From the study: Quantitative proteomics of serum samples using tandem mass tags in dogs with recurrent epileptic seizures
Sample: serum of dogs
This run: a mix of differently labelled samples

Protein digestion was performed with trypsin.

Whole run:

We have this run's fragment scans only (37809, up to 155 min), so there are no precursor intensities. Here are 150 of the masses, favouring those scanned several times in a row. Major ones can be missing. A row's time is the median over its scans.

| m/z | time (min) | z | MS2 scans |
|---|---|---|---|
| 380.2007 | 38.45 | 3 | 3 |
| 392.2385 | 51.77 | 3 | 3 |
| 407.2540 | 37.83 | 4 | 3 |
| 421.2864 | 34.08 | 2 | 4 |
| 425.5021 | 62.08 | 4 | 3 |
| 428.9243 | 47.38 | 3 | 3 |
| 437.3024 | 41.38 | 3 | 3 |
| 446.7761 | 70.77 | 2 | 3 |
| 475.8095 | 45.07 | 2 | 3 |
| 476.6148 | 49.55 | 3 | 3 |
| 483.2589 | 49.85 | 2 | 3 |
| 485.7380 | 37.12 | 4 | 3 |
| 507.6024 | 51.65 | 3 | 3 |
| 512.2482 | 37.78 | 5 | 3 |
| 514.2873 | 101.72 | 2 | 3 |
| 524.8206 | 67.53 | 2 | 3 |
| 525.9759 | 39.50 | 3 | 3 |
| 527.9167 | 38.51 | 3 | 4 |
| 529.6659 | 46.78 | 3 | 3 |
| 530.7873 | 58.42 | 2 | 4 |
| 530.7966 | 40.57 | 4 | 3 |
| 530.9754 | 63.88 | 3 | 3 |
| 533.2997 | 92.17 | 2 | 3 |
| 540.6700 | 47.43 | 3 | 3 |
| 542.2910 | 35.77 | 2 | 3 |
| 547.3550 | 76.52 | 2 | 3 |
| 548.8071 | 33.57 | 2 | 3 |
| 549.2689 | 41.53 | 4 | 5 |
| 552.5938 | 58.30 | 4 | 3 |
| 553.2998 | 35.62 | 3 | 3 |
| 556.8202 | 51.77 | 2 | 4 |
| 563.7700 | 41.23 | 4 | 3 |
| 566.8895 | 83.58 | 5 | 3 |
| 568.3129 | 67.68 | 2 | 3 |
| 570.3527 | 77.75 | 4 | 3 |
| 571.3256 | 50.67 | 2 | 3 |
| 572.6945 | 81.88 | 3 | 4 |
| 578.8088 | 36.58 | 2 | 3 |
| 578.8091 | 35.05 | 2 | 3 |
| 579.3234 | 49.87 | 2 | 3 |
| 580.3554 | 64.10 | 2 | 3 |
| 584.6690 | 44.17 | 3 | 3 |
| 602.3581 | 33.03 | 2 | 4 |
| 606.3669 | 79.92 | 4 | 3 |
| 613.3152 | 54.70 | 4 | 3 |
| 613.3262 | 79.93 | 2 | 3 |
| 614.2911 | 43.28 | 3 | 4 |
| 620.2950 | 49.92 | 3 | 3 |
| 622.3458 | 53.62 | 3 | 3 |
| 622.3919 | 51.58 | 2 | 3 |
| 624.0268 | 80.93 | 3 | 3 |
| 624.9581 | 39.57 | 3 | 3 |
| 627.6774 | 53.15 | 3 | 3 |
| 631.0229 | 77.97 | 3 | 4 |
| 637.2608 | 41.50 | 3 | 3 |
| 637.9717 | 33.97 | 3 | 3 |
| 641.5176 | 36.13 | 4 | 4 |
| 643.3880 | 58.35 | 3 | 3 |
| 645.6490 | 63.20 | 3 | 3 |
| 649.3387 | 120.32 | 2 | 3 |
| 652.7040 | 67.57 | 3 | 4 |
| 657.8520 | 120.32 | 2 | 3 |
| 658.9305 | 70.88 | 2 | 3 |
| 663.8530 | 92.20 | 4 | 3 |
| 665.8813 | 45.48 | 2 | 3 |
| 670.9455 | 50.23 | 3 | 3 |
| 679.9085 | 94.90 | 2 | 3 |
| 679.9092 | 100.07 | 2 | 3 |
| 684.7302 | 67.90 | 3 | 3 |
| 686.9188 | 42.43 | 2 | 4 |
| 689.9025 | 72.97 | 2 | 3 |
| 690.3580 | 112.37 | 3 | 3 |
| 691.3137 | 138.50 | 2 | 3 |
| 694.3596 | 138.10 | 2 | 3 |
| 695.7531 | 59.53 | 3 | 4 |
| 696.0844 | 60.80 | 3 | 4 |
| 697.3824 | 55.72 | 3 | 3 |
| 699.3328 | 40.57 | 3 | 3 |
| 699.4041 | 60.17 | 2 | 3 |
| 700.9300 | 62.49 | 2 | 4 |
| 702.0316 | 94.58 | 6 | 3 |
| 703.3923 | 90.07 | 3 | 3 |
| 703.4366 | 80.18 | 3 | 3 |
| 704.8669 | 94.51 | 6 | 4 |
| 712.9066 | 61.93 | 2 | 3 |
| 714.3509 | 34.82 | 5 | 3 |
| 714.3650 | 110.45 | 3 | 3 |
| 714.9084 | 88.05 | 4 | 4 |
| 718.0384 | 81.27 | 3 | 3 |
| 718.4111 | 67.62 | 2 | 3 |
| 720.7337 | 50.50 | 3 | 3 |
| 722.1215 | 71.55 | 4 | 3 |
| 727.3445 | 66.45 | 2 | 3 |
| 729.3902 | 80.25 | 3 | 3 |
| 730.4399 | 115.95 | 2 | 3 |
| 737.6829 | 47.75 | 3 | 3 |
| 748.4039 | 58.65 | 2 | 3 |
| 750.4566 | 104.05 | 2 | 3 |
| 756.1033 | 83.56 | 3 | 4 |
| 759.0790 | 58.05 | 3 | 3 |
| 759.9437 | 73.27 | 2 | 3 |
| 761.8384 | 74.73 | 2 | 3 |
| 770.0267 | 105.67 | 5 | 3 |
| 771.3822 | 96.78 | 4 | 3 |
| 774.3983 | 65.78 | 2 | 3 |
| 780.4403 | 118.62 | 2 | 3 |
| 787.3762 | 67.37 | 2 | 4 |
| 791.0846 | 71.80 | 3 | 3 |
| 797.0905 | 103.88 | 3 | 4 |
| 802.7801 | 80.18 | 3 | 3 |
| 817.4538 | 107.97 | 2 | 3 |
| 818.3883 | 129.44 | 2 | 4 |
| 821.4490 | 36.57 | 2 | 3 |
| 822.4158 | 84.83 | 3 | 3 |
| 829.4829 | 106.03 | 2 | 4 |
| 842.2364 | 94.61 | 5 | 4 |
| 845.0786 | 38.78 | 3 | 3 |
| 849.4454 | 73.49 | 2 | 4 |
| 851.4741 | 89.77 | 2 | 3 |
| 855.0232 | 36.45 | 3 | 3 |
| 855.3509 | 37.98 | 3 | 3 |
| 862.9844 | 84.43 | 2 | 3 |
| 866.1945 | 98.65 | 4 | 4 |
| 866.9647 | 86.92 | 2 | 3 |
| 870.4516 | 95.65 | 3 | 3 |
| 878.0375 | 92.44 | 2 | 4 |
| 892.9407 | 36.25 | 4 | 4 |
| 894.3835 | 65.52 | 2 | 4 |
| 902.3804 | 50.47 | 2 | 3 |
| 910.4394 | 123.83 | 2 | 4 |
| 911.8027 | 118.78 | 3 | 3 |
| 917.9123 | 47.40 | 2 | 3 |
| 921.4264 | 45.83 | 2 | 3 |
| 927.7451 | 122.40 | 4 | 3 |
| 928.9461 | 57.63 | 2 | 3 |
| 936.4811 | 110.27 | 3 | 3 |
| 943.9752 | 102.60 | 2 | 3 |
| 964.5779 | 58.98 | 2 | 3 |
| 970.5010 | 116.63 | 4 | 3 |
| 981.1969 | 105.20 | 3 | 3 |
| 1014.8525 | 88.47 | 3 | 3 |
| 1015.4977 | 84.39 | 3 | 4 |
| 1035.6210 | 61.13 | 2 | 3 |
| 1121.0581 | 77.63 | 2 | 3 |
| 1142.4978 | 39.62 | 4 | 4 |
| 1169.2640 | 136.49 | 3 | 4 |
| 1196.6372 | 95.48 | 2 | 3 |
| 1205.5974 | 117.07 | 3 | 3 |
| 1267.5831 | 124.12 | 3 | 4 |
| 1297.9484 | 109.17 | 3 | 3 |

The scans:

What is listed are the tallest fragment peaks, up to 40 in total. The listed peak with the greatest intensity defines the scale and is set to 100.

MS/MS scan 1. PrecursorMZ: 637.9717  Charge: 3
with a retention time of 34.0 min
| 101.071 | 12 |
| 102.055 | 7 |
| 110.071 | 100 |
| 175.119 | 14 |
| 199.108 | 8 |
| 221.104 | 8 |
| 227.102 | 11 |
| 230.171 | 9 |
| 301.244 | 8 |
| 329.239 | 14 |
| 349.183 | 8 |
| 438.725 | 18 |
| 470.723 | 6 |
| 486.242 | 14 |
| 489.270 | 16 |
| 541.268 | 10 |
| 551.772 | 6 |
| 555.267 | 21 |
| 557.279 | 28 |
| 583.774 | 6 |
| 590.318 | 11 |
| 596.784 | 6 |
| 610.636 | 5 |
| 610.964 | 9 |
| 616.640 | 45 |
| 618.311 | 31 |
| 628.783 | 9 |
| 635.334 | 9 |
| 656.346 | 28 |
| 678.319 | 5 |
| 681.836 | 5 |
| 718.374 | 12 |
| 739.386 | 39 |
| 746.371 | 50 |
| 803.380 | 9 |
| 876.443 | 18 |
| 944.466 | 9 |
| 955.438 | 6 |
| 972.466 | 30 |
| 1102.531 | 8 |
Peak identities: 101.071 = imm Q; 102.055 = imm E; 110.071 = imm H; 175.119 = y1; 199.108 = internal PE-CO; 227.102 = internal PE; 230.171 = intact tag; 301.244 = a1; 329.239 = b1; 349.183 = y3; 438.725 = y8-CH4SO(2+); 470.723 = y8(2+); 486.242 = y4; 489.270 = b2; 551.772 = y10-CH4SO(2+); 555.267 = b7(2+); 557.279 = y5; 583.774 = y10(2+); 590.318 = a3; 616.640 = prec-CH4SO(3+); 618.311 = b3; 628.783 = b8(2+); 656.346 = y6; 678.319 = b9(2+); 718.374 = a4; 739.386 = y7-CH4SO; 746.371 = b4; 803.380 = y7; 876.443 = y8-CH4SO; 944.466 = a6; 955.438 = b6-NH3; 972.466 = b6
Match: (+229.16)-VC(+57.02)EQPEHM(+15.99)VAHSSR (99%)
From: Alpha-2-macroglobulin (A2M, A0A8C0PDB0)

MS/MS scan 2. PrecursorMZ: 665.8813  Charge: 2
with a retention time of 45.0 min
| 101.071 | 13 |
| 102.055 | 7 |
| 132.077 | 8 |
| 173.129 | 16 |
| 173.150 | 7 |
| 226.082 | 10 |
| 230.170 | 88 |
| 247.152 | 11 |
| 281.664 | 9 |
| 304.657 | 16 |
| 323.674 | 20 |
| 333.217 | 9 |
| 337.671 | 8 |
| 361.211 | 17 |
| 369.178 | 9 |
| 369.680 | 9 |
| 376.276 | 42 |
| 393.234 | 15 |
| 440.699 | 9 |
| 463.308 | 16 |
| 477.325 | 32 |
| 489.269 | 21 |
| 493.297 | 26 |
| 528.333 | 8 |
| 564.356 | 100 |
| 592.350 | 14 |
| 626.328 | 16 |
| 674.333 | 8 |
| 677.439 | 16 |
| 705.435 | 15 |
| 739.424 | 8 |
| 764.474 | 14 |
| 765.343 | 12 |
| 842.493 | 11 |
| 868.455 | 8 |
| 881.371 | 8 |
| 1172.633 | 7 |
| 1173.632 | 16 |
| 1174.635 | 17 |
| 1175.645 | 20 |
Peak identities: 101.071 = imm Q; 102.055 = imm E; 230.170 = intact tag; 333.217 = a1; 361.211 = b1; 376.276 = y1; 463.308 = y2; 489.269 = b2; 592.350 = y3; 626.328 = b3; 705.435 = y4; 842.493 = y5; 868.455 = b5
Match: (+229.16)-MQHLESK(+229.16) (99%)
From: Serpin family A member 1 (SERPINA1, A0A8P0SPL0)

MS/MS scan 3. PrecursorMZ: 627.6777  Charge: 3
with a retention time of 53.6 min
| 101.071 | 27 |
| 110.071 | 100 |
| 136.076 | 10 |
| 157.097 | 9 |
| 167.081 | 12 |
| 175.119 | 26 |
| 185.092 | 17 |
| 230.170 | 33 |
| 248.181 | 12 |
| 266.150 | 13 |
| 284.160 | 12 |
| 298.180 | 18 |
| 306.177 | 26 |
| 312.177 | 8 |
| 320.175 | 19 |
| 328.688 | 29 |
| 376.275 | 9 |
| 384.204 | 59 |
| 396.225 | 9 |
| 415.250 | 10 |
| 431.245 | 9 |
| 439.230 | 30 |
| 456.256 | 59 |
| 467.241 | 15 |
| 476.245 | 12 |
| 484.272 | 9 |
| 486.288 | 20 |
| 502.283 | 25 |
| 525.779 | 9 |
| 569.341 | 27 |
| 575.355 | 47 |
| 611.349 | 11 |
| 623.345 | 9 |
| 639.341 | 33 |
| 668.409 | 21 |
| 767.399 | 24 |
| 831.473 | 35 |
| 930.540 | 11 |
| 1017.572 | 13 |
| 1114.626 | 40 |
Peak identities: 101.071 = imm Q; 110.071 = imm H; 136.076 = imm Y; 157.097 = internal PS-CO; 167.081 = internal PS-H2O; 175.119 = y1; 185.092 = internal PS; 230.170 = intact tag; 266.150 = internal PSV-H2O; 284.160 = internal PSV; 320.175 = b4(2+); 384.204 = b5(2+); 415.250 = b2; 439.230 = y4-NH3; 456.256 = y4; 467.241 = b7-H2O(2+); 476.245 = b7(2+); 486.288 = b3; 525.779 = b8(2+); 569.341 = y5; 611.349 = a4; 639.341 = b4; 668.409 = y6; 767.399 = b5; 831.473 = y7; 930.540 = y8; 1017.572 = y9; 1114.626 = y10
Match: (+229.16)-GQAH(+15.99)QPSVYVLPPSR (65%); alternatively another sequence or form (35%)
From: Ig-like domain-containing protein (A0A8I3NT93), if the peptide is right

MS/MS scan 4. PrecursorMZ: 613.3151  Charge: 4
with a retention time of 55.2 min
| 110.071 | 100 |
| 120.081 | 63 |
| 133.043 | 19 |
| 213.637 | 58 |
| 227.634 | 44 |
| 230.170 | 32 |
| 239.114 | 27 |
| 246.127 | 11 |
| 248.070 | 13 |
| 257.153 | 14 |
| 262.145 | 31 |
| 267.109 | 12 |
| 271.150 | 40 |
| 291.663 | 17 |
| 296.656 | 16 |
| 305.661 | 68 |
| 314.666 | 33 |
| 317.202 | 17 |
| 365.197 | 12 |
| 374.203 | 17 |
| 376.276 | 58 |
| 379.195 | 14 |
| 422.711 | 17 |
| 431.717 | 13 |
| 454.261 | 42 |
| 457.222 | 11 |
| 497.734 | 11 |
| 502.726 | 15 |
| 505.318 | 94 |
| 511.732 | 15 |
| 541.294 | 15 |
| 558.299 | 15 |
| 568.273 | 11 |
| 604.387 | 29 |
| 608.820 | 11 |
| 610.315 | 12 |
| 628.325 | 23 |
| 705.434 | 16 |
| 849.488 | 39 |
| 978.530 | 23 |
Peak identities: 110.071 = imm H; 120.081 = imm F; 133.043 = imm C(cam); 227.634 = b2(2+); 230.170 = intact tag; 239.114 = internal TH; 248.070 = internal SC(+57.02); 262.145 = b3-H2O(2+); 267.109 = internal HE; 271.150 = b3(2+); 305.661 = b4-H2O(2+); 314.666 = b4(2+); 317.202 = b1; 376.276 = y1; 379.195 = b5-H2O(2+); 422.711 = b6-H2O(2+); 431.717 = b6(2+); 454.261 = b2; 502.726 = b7-H2O(2+); 505.318 = y2; 511.732 = b7(2+); 541.294 = b3; 558.299 = y8(2+); 568.273 = b8(2+); 604.387 = y3; 608.820 = y9(2+); 610.315 = b4-H2O; 628.325 = b4; 705.434 = y4; 849.488 = y6; 978.530 = y7
Match: (+229.16)-SHSSFSC(+57.02)LVTHEGSTVEK(+229.16) (99%)
From: Ig-like domain-containing protein (A0A8C0P0U2)

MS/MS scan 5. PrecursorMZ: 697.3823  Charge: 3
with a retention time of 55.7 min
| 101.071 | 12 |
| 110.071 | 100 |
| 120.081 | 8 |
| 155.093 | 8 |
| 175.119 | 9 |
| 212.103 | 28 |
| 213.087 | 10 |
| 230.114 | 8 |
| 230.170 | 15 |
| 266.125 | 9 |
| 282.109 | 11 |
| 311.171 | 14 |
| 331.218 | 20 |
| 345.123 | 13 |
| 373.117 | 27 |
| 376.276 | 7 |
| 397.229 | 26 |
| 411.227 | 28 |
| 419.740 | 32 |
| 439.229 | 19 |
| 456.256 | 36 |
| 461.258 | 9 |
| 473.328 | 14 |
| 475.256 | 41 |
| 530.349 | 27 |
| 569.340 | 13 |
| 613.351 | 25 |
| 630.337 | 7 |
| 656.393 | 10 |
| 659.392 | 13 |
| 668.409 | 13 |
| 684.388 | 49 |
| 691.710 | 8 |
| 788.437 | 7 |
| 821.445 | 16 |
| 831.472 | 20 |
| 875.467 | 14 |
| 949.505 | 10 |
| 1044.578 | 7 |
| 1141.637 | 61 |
Peak identities: 101.071 = imm Q; 110.071 = imm H; 175.119 = y1; 212.103 = internal PN; 230.170 = intact tag; 266.125 = internal HQ; 311.171 = internal PNV; 331.218 = b1; 411.227 = b6(2+); 439.229 = y4-NH3; 456.256 = y4; 475.256 = b7(2+); 569.340 = y5; 613.351 = b4; 630.337 = b10(2+); 656.393 = a5; 668.409 = y6; 684.388 = b5; 691.710 = prec-NH3(3+); 821.445 = b6; 831.472 = y7; 949.505 = b7; 1044.578 = y9; 1141.637 = y10
Match: (+229.16)-TPGQAHQPNVYVLPPSR (99%)
From: Ig-like domain-containing protein (A0A8I3P2N6)

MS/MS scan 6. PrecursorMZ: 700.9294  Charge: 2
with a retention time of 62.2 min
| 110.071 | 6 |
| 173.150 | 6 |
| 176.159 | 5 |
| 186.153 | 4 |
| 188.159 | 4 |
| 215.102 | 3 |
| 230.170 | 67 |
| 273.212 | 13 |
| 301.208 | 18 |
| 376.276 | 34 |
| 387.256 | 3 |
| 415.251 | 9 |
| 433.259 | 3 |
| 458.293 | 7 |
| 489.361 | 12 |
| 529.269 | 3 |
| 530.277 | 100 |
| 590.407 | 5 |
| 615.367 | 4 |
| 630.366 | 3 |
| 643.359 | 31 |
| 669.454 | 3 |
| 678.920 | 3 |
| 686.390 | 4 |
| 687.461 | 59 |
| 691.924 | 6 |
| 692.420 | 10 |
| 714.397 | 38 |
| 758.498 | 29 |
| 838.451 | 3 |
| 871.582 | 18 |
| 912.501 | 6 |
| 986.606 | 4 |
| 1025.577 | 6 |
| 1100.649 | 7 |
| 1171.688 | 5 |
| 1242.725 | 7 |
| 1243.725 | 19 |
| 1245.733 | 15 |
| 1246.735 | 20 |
Peak identities: 230.170 = intact tag; 273.212 = a1; 301.208 = b1; 376.276 = y1; 387.256 = a2; 415.251 = b2; 489.361 = y2; 530.277 = b3; 590.407 = y3; 615.367 = a4; 643.359 = b4; 669.454 = y4-H2O; 687.461 = y4; 691.924 = prec-H2O(2+); 692.420 = prec-NH3(2+); 714.397 = b5; 758.498 = y5; 871.582 = y6; 912.501 = b7; 986.606 = y7; 1025.577 = b8; 1100.649 = y8
Match: (+229.16)-ANDIAPTLK(+229.16) (99%)
From: Haptoglobin (HP, P19006)

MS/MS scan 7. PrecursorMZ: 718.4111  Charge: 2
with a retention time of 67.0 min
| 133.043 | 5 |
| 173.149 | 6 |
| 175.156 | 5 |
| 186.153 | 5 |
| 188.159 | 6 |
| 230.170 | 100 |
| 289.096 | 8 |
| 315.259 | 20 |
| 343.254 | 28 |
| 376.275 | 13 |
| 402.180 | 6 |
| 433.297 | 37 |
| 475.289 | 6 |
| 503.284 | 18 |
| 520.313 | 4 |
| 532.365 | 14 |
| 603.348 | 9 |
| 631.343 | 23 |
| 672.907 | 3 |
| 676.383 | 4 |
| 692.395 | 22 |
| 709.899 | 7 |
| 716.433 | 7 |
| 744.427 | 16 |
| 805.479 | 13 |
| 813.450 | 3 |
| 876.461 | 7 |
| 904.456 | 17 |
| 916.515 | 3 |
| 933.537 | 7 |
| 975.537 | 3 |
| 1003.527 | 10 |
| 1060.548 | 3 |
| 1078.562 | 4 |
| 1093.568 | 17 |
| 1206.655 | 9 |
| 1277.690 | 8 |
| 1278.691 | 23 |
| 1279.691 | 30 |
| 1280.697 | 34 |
Peak identities: 133.043 = imm C(cam); 230.170 = intact tag; 289.096 = internal C(+57.02)Q; 315.259 = a1; 343.254 = b1; 376.275 = y1; 402.180 = internal C(+57.02)QL; 433.297 = y2; 475.289 = a2; 503.284 = b2; 532.365 = y3; 603.348 = a3; 631.343 = b3; 692.395 = y4; 709.899 = prec-NH3(2+); 716.433 = a4; 744.427 = b4; 805.479 = y5; 876.461 = a5; 904.456 = b5; 916.515 = y6-NH3; 933.537 = y6; 975.537 = a6; 1003.527 = b6; 1060.548 = b7; 1093.568 = y7
Match: (+229.16)-LC(+57.02)QLC(+57.02)VGK(+229.16) (99%)
From: Serotransferrin (INHCA, A0A8C0TKF4)

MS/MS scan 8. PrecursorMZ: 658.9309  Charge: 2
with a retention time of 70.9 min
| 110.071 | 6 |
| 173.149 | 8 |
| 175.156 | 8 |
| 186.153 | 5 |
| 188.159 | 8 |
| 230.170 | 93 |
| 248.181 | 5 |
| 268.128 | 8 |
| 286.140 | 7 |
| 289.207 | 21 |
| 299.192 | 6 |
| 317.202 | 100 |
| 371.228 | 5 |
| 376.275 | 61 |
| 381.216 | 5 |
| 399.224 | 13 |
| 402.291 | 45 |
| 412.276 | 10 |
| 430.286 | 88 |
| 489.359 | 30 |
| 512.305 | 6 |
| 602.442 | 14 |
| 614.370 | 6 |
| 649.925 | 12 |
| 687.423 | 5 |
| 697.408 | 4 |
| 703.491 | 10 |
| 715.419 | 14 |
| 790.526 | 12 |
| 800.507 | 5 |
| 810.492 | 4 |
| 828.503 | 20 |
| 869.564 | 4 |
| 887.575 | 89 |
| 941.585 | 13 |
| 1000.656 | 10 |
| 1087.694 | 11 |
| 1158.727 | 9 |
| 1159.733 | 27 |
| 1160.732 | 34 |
Peak identities: 230.170 = intact tag; 268.128 = internal PST-H2O; 286.140 = internal PST; 289.207 = a1; 317.202 = b1; 376.275 = y1; 399.224 = internal LPST; 402.291 = a2; 412.276 = b2-H2O; 430.286 = b2; 489.359 = y2; 512.305 = internal PSTLI; 602.442 = y3; 614.370 = b4; 649.925 = prec-H2O(2+); 687.423 = a5; 697.408 = b5-H2O; 703.491 = y4; 715.419 = b5; 790.526 = y5; 800.507 = a6; 810.492 = b6-H2O; 828.503 = b6; 869.564 = y6-H2O; 887.575 = y6; 941.585 = b7; 1000.656 = y7
Match: (+229.16)-SLPSTLIK(+229.16) (99%)
From: Ig-like domain-containing protein (A0A8I3NNP1)

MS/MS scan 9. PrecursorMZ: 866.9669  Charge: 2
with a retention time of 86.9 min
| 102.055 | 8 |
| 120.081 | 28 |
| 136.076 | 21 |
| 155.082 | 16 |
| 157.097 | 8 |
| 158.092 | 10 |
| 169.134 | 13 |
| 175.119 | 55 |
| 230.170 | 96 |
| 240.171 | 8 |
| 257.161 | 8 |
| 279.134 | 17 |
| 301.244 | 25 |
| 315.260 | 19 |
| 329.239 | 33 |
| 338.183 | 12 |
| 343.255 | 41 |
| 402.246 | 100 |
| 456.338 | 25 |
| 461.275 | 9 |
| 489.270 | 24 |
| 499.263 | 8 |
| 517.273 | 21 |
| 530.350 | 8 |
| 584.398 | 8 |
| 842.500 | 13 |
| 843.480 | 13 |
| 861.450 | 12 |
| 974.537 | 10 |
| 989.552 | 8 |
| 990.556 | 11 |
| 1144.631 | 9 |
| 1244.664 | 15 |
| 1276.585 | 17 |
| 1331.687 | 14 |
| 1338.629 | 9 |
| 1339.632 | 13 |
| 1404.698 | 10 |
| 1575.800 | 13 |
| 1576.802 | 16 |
Peak identities: 102.055 = imm E; 120.081 = imm F; 158.092 = y1-NH3; 175.119 = y1; 230.170 = intact tag; 257.161 = y2-NH3; 301.244 = a1; 329.239 = b1; 402.246 = y4; 461.275 = a2; 489.270 = b2; 517.273 = y5; 861.450 = b6; 974.537 = b7; 1244.664 = y12; 1331.687 = b10; 1404.698 = y13
Match: (+229.16)-VC(+57.02)PFAGILEN(+0.98)GAVR (99%)
From: Beta-2-glycoprotein 1 (APOH, P33703)

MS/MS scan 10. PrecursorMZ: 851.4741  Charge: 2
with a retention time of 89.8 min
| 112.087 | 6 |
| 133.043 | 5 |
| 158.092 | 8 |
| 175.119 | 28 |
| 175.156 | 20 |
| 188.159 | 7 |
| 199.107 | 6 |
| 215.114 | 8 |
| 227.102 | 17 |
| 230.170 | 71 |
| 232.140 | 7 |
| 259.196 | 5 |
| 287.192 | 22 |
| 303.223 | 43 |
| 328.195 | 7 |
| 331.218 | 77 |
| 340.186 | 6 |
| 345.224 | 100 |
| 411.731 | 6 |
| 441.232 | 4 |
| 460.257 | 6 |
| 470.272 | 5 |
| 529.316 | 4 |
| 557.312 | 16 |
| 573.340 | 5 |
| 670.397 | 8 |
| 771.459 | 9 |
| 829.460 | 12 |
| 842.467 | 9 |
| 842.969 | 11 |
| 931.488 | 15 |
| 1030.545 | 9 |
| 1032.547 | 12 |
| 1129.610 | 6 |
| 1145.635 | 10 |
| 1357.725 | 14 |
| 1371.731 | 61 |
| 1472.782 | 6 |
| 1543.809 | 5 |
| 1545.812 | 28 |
Peak identities: 112.087 = imm R-NH3; 133.043 = imm C(cam); 158.092 = y1-NH3; 175.119 = y1; 199.107 = internal PE-CO; 215.114 = y2-NH3; 227.102 = internal PE; 230.170 = intact tag; 232.140 = y2; 303.223 = a1; 328.195 = y3-NH3; 331.218 = b1; 340.186 = internal PEI; 345.224 = y3; 441.232 = internal PEIT; 460.257 = y4; 529.316 = a3; 557.312 = b3; 573.340 = y5; 670.397 = b4; 842.467 = prec-H2O(2+); 842.969 = prec-NH3(2+); 1030.545 = b7; 1032.547 = y9; 1129.610 = b8; 1145.635 = y10; 1357.725 = b10; 1371.731 = y12
Match: (+229.16)-TPEITC(+57.02)VVLDLGR (99%)
From: Ig-like domain-containing protein (A0A8I3RZV0)

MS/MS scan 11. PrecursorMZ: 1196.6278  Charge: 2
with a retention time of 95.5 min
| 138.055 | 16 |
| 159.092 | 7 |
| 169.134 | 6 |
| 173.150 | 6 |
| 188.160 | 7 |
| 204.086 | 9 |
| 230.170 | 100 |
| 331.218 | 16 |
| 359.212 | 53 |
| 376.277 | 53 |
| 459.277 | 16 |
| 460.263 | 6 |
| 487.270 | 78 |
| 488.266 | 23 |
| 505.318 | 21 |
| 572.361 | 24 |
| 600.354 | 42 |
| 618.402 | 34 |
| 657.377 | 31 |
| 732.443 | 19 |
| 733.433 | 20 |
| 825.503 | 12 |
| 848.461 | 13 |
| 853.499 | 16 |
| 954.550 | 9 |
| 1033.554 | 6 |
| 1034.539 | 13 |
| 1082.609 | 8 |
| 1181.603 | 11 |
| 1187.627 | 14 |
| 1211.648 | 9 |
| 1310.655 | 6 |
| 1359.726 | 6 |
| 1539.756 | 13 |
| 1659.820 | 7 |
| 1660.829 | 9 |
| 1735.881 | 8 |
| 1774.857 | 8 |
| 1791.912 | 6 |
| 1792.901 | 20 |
Peak identities: 159.092 = imm W; 230.170 = intact tag; 331.218 = a1; 359.212 = b1; 376.277 = y1; 459.277 = a2; 487.270 = b2; 505.318 = y2; 572.361 = a3; 600.354 = b3; 618.402 = y3; 657.377 = b4; 733.433 = y4; 825.503 = a6; 848.461 = y5; 853.499 = b6; 954.550 = b7; 1034.539 = y6; 1082.609 = b8; 1181.603 = y7; 1187.627 = prec-H2O(2+); 1211.648 = b9; 1310.655 = y8; 1539.756 = y10; 1659.820 = b12; 1660.829 = b12 13C; 1735.881 = y12; 1774.857 = b13; 1792.901 = y13
Match: (+229.16)-EQIGPVTQEFWDN(+0.98)LEK(+229.16) (50%); alternatively (+229.16)-EQLGPVTQEFWDN(+0.98)LEK(+229.16) (50%)
The sequence fits with Ile and with Leu.
From: Apolipoprotein A-I (APOA1, P02648)

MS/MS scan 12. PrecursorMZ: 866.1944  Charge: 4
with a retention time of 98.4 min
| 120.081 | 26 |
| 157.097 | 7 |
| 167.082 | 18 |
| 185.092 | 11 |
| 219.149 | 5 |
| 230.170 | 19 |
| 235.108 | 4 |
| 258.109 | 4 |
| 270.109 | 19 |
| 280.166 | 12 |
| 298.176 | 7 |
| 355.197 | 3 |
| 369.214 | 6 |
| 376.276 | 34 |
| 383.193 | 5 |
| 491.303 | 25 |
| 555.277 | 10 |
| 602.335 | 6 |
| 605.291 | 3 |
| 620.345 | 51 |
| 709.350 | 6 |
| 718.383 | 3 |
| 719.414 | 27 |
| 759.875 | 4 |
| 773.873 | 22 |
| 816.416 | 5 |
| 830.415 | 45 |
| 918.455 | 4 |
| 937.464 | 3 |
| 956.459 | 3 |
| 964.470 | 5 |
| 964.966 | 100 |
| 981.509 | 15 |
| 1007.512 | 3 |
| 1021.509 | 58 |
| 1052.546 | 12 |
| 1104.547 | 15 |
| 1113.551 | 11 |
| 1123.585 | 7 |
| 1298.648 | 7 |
Peak identities: 120.081 = imm F; 157.097 = internal PS-CO; 167.082 = internal PS-H2O; 185.092 = internal PS; 230.170 = intact tag; 258.109 = internal AAD; 270.109 = internal PGD; 280.166 = internal LPS-H2O; 298.176 = internal LPS; 369.214 = internal PSLA; 376.276 = y1; 383.193 = internal LPGD; 491.303 = y2; 555.277 = internal PSLAAD; 602.335 = y3-H2O; 605.291 = b3; 620.345 = y3; 709.350 = b10(2+); 719.414 = y4; 773.873 = b11(2+); 816.416 = y13-NH3(2+); 830.415 = b12(2+); 918.455 = b6; 956.459 = b15-NH3(2+); 964.966 = b15(2+); 981.509 = y6; 1021.509 = b16(2+); 1052.546 = y7; 1104.547 = b18-H2O(2+); 1113.551 = b18(2+); 1123.585 = y8; 1298.648 = b22(2+)
Match: (+229.16)-SQC(+57.02)LAEVERDELPGDLPSLAADFVEDK(+229.16) (99%)
From: Albumin (ALB, P49822)

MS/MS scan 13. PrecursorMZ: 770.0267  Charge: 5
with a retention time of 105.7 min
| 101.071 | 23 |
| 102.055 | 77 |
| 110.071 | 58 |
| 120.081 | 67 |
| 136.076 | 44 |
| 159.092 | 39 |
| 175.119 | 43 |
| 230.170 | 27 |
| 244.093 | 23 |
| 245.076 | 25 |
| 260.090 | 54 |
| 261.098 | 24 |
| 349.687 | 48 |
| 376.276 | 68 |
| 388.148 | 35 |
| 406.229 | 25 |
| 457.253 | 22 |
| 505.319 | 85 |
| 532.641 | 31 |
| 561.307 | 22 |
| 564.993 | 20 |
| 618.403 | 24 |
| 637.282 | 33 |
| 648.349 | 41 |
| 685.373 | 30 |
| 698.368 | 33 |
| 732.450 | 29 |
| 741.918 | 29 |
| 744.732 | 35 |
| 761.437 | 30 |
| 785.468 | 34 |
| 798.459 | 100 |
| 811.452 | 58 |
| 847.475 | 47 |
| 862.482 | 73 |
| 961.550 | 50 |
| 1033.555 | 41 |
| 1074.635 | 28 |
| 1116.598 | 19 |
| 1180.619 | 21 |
Peak identities: 101.071 = imm Q; 102.055 = imm E; 110.071 = imm H; 175.119 = y1; 230.170 = intact tag; 244.093 = internal NE; 349.687 = b4(2+); 406.229 = b5(2+); 457.253 = b10(3+); 532.641 = b12(3+); 561.307 = b3; 564.993 = b13(3+); 637.282 = internal PPPSEE; 648.349 = y5; 685.373 = b10(2+); 698.368 = b4; 741.918 = b11(2+); 744.732 = b18(3+); 761.437 = y6; 798.459 = b12(2+); 811.452 = b5; 862.482 = y7; 961.550 = y8; 1074.635 = y9; 1116.598 = b18(2+)
Match: (+229.16)-TTEHIPPQVHLLPPPSEELALNELVTLTC(+57.02)LVR (90%)
From: Ig-like domain-containing protein (A0A8C0Q611)

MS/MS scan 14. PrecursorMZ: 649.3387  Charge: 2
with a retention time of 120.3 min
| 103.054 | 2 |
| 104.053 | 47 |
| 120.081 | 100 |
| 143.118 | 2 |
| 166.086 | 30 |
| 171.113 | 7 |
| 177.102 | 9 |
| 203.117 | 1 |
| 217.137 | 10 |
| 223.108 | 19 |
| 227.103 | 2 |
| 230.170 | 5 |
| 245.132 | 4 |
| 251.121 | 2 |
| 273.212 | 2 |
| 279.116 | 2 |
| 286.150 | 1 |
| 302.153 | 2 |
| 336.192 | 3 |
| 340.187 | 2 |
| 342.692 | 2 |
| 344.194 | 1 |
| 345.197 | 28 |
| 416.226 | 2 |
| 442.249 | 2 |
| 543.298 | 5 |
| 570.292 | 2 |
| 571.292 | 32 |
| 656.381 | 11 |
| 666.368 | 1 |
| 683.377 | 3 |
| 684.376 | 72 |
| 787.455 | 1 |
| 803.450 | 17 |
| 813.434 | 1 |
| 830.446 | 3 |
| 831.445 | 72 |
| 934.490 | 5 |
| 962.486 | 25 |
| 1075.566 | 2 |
Peak identities: 104.053 = imm M; 120.081 = imm F; 143.118 = internal LG-CO; 166.086 = y1; 171.113 = internal LG; 217.137 = internal ML-CO; 223.108 = y2; 227.103 = internal PE; 230.170 = intact tag; 245.132 = internal ML; 251.121 = internal FM-CO; 279.116 = internal FM; 302.153 = internal MLG; 336.192 = y3; 340.187 = internal PEL; 345.197 = b1; 442.249 = b2; 543.298 = a3; 571.292 = b3; 656.381 = a4; 666.368 = b4-H2O; 684.376 = b4; 803.450 = a5; 813.434 = b5-H2O; 831.445 = b5; 934.490 = a6; 962.486 = b6; 1075.566 = b7
Match: (+229.16)-DPELFMLGF (99%)
From: Lipocalin/cytosolic fatty-acid binding domain-containing protein (A0A8C0NNL4)

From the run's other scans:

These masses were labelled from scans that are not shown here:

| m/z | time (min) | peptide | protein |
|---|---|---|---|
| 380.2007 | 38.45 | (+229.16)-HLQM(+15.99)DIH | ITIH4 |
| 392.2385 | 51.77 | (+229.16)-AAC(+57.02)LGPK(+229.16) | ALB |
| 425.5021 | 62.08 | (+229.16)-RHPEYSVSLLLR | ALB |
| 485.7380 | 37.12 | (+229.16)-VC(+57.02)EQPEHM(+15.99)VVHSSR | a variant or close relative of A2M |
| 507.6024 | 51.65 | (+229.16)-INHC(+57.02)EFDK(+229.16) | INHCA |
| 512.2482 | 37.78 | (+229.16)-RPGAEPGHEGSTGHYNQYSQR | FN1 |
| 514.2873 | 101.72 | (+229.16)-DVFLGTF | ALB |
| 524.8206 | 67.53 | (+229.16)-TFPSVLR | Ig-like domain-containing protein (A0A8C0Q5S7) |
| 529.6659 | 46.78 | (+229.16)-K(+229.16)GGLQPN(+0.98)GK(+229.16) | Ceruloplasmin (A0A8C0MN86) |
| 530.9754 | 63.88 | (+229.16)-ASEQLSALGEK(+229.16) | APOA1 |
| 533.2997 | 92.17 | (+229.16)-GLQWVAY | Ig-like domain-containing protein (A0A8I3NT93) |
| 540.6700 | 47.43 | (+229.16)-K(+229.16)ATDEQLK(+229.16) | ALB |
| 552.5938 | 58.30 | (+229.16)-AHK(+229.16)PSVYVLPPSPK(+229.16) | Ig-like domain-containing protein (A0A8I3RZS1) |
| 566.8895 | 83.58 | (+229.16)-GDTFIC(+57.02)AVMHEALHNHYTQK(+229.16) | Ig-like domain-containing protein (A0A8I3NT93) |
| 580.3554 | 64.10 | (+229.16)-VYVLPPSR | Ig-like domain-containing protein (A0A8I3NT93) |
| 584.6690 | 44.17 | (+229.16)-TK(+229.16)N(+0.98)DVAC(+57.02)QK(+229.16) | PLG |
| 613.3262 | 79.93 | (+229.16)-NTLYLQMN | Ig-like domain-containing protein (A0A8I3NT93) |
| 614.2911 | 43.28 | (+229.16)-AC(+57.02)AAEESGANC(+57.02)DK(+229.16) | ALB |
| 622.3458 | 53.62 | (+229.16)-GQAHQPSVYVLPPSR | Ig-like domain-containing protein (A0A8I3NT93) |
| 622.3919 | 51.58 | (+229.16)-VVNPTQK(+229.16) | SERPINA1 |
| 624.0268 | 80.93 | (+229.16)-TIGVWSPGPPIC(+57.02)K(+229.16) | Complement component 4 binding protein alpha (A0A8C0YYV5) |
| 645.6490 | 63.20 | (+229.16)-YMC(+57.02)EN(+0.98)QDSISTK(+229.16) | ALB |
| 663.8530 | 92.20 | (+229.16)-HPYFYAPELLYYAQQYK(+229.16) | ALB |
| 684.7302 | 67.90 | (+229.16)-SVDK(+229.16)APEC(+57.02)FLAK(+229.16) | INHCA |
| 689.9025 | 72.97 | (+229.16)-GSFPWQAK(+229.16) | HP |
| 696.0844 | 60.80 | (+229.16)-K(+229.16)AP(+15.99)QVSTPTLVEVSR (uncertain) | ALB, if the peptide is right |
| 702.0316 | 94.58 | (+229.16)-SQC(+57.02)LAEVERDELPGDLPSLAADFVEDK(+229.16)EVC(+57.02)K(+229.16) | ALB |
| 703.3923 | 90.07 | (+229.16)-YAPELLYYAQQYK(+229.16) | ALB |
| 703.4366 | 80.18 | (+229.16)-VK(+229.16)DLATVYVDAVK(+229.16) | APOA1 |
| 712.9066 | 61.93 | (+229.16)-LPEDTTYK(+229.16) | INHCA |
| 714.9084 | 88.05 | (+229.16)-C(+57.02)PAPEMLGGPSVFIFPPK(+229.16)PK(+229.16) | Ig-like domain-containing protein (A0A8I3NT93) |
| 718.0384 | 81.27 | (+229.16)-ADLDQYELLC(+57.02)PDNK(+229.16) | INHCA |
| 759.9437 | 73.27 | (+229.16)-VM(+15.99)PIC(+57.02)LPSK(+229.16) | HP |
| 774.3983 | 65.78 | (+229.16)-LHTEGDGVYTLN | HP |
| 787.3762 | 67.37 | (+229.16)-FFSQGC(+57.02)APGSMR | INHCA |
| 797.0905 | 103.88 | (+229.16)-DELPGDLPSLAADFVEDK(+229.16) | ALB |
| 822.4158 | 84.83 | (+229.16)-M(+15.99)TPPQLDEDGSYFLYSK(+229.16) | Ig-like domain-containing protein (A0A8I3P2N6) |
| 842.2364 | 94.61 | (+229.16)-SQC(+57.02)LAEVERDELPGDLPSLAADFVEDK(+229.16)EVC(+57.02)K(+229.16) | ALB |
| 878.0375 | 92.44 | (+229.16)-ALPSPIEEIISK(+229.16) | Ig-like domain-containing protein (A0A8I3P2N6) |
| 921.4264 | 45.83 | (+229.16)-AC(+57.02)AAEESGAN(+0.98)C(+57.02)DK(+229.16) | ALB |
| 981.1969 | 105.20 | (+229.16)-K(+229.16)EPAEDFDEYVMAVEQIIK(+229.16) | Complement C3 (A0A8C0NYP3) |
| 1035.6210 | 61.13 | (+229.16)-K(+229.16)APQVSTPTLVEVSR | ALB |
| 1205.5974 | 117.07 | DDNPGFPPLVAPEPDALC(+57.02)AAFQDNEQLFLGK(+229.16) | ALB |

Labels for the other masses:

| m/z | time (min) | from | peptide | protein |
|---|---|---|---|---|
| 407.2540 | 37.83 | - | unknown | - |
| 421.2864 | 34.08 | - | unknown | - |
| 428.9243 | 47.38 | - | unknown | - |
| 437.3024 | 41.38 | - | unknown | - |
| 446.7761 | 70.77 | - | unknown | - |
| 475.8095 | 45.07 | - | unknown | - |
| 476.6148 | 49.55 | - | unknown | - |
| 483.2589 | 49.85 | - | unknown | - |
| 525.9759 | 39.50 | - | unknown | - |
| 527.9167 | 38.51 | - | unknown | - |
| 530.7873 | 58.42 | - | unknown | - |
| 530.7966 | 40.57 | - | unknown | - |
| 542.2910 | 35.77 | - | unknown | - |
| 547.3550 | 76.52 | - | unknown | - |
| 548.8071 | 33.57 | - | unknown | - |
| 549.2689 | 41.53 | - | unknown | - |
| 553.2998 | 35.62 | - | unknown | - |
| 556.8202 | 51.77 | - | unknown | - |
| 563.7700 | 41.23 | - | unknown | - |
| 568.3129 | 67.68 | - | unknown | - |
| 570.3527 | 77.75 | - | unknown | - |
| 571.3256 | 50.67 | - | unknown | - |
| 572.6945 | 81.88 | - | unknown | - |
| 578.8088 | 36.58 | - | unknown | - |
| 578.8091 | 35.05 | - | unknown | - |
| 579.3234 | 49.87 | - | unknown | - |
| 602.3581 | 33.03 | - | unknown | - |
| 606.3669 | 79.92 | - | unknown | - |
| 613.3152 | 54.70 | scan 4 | (+229.16)-SHSSFSC(+57.02)LVTHEGSTVEK(+229.16) | Ig-like domain-containing protein (A0A8C0P0U2) |
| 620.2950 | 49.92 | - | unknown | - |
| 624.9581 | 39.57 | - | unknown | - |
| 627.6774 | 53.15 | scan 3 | (+229.16)-GQAH(+15.99)QPSVYVLPPSR (uncertain) | Ig-like domain-containing protein (A0A8I3NT93), if the peptide is right |
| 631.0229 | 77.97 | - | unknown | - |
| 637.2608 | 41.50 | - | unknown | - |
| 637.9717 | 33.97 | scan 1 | (+229.16)-VC(+57.02)EQPEHM(+15.99)VAHSSR | A2M |
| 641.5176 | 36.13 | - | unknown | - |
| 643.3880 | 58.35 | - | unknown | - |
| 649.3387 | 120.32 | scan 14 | (+229.16)-DPELFMLGF | Lipocalin/cytosolic fatty-acid binding domain-containing protein (A0A8C0NNL4) |
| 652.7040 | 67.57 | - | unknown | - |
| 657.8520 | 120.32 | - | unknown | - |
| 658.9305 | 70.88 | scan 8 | (+229.16)-SLPSTLIK(+229.16) | Ig-like domain-containing protein (A0A8I3NNP1) |
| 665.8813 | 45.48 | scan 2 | (+229.16)-MQHLESK(+229.16) | SERPINA1 |
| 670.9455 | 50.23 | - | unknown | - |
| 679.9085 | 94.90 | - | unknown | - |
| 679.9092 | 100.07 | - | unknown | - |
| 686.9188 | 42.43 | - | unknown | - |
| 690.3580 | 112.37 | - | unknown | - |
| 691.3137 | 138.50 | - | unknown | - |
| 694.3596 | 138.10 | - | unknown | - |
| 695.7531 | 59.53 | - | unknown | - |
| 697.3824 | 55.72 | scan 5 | (+229.16)-TPGQAHQPNVYVLPPSR | Ig-like domain-containing protein (A0A8I3P2N6) |
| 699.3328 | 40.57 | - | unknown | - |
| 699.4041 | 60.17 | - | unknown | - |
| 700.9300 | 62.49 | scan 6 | (+229.16)-ANDIAPTLK(+229.16) | HP |
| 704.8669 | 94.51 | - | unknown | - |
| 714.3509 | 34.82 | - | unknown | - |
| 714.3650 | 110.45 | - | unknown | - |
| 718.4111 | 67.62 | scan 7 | (+229.16)-LC(+57.02)QLC(+57.02)VGK(+229.16) | INHCA |
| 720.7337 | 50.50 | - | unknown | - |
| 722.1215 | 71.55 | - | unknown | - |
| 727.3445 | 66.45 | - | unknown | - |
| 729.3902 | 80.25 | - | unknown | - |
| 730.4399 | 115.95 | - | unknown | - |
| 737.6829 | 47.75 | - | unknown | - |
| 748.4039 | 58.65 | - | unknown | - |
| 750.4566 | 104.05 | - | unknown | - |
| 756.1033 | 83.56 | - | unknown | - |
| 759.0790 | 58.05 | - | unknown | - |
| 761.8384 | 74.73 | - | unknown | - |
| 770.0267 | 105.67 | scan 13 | (+229.16)-TTEHIPPQVHLLPPPSEELALNELVTLTC(+57.02)LVR | Ig-like domain-containing protein (A0A8C0Q611) |
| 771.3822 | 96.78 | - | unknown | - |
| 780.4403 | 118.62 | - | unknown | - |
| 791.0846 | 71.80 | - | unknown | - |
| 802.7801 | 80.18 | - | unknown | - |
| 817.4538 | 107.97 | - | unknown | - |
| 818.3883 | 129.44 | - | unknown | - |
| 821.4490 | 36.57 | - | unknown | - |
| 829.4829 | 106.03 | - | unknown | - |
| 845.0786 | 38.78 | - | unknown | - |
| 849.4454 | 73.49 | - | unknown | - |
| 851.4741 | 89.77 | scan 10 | (+229.16)-TPEITC(+57.02)VVLDLGR | Ig-like domain-containing protein (A0A8I3RZV0) |
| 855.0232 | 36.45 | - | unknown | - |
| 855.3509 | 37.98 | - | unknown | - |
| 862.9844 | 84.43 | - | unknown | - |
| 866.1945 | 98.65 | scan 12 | (+229.16)-SQC(+57.02)LAEVERDELPGDLPSLAADFVEDK(+229.16) | ALB |
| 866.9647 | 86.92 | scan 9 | (+229.16)-VC(+57.02)PFAGILEN(+0.98)GAVR | APOH |
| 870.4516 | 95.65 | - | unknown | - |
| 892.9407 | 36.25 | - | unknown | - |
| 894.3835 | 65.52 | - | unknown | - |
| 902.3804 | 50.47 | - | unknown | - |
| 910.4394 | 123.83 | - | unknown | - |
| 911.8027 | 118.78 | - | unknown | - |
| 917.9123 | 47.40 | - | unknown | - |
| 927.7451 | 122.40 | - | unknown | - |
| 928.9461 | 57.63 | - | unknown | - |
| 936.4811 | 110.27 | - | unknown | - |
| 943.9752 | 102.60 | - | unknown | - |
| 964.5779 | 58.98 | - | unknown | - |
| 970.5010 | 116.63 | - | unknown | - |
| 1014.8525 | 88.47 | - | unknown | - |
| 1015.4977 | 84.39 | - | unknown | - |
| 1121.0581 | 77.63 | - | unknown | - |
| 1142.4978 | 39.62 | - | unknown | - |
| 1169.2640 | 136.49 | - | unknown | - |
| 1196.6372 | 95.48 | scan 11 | (+229.16)-EQIGPVTQEFWDN(+0.98)LEK(+229.16) (I or L uncertain) | APOA1 |
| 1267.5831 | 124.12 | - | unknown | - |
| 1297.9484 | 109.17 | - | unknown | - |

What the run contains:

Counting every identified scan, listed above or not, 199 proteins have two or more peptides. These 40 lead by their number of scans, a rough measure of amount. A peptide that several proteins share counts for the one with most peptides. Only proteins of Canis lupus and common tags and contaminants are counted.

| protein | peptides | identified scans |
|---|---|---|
| Albumin (ALB, P49822) | 189 | 2502 |
| Apolipoprotein A-I (APOA1, P02648) | 47 | 512 |
| Serotransferrin (INHCA, A0A8C0TKF4) | 123 | 446 |
| Complement C3 (C3, A0A8C0NYP3) | 175 | 441 |
| Ig-like domain-containing protein (A0A8I3NT93) | 71 | 314 |
| Pregnancy zone protein-like (LOC611458, A0A8C0NZB9) | 109 | 212 |
| Ig-like domain-containing protein (A0A8C0P0U2) | 42 | 203 |
| Haptoglobin (HP, P19006) | 45 | 190 |
| Fibronectin (FN1, Q28275) | 97 | 182 |
| C4a anaphylatoxin (LOC481722, A0A8P0PB17) | 96 | 161 |
| Apolipoprotein B (APOB, A0A8I3S4D1) | 127 | 150 |
| Alpha-2-macroglobulin (A2M, A0A8C0PDB0) | 76 | 148 |
| Ig-like domain-containing protein (A0A8C0Q5S7) | 28 | 142 |
| Ig-like domain-containing protein (A0A8I3P2N6) | 29 | 126 |
| Serpin family A member 1 (SERPINA1, A0A8P0SPL0) | 40 | 124 |
| Plasminogen (PLG, A0A8C0N481) | 56 | 110 |
| Ig-like domain-containing protein (A0A8I3RZV0) | 16 | 102 |
| Vitamin D-binding protein (GC, A0A8P0TJY2) | 36 | 96 |
| Complement factor H (CFH, A0A8C0S2A6) | 56 | 94 |
| Alpha-2-HS-glycoprotein (AHSG, A0A8C0P2U0) | 22 | 91 |
| Complement C5 (C5, A0A8I3NVC1) | 60 | 82 |
| Complement factor B (CFB, A0A8I3NLH3) | 41 | 82 |
| Ceruloplasmin (A0A8C0MN86) | 51 | 80 |
| Inter-alpha-trypsin inhibitor heavy chain 4 (ITIH4, A0A8C0M760) | 43 | 77 |
| Hemopexin (HPX, A0A8C0T7L3) | 27 | 73 |
| Lipocalin/cytosolic fatty-acid binding domain-containing protein (A0A8C0NNL4) | 24 | 69 |
| Histidine-rich glycoprotein (FETUB, A0A8C0NY37) | 30 | 65 |
| Complement component 4 binding protein alpha (LOC100855476, A0A8C0YYV5) | 32 | 63 |
| Ig-like domain-containing protein (A0A8I3RZS1) | 15 | 59 |
| Afamin (AFM, A0A8I3NCZ8) | 35 | 57 |
| Beta-2-glycoprotein 1 (APOH, P33703) | 21 | 54 |
| Antithrombin-III (A0A8C0M2D1) | 30 | 53 |
| Alpha-1-B glycoprotein (A1BG, A0A8I3MIF9) | 22 | 53 |
| Thiol proteinase inhibitor (A0A8C0SVC3) | 26 | 52 |
| Trypsin (P00761, Sus scrofa), a common contaminant | 15 | 45 |
| Inter-alpha-trypsin inhibitor heavy chain 2 (ITIH2, A0A8C0LRI0) | 26 | 44 |
| Apolipoprotein A-IV (APOA4, E2RE76) | 24 | 42 |
| Hemoglobin subunit beta (HBB, P60524) | 18 | 41 |
| Serpin family G member 1 (SERPING1, A0A8P0NZC4) | 23 | 40 |
| Gelsolin (GSN, A0A8P0N6J4) | 30 | 39 |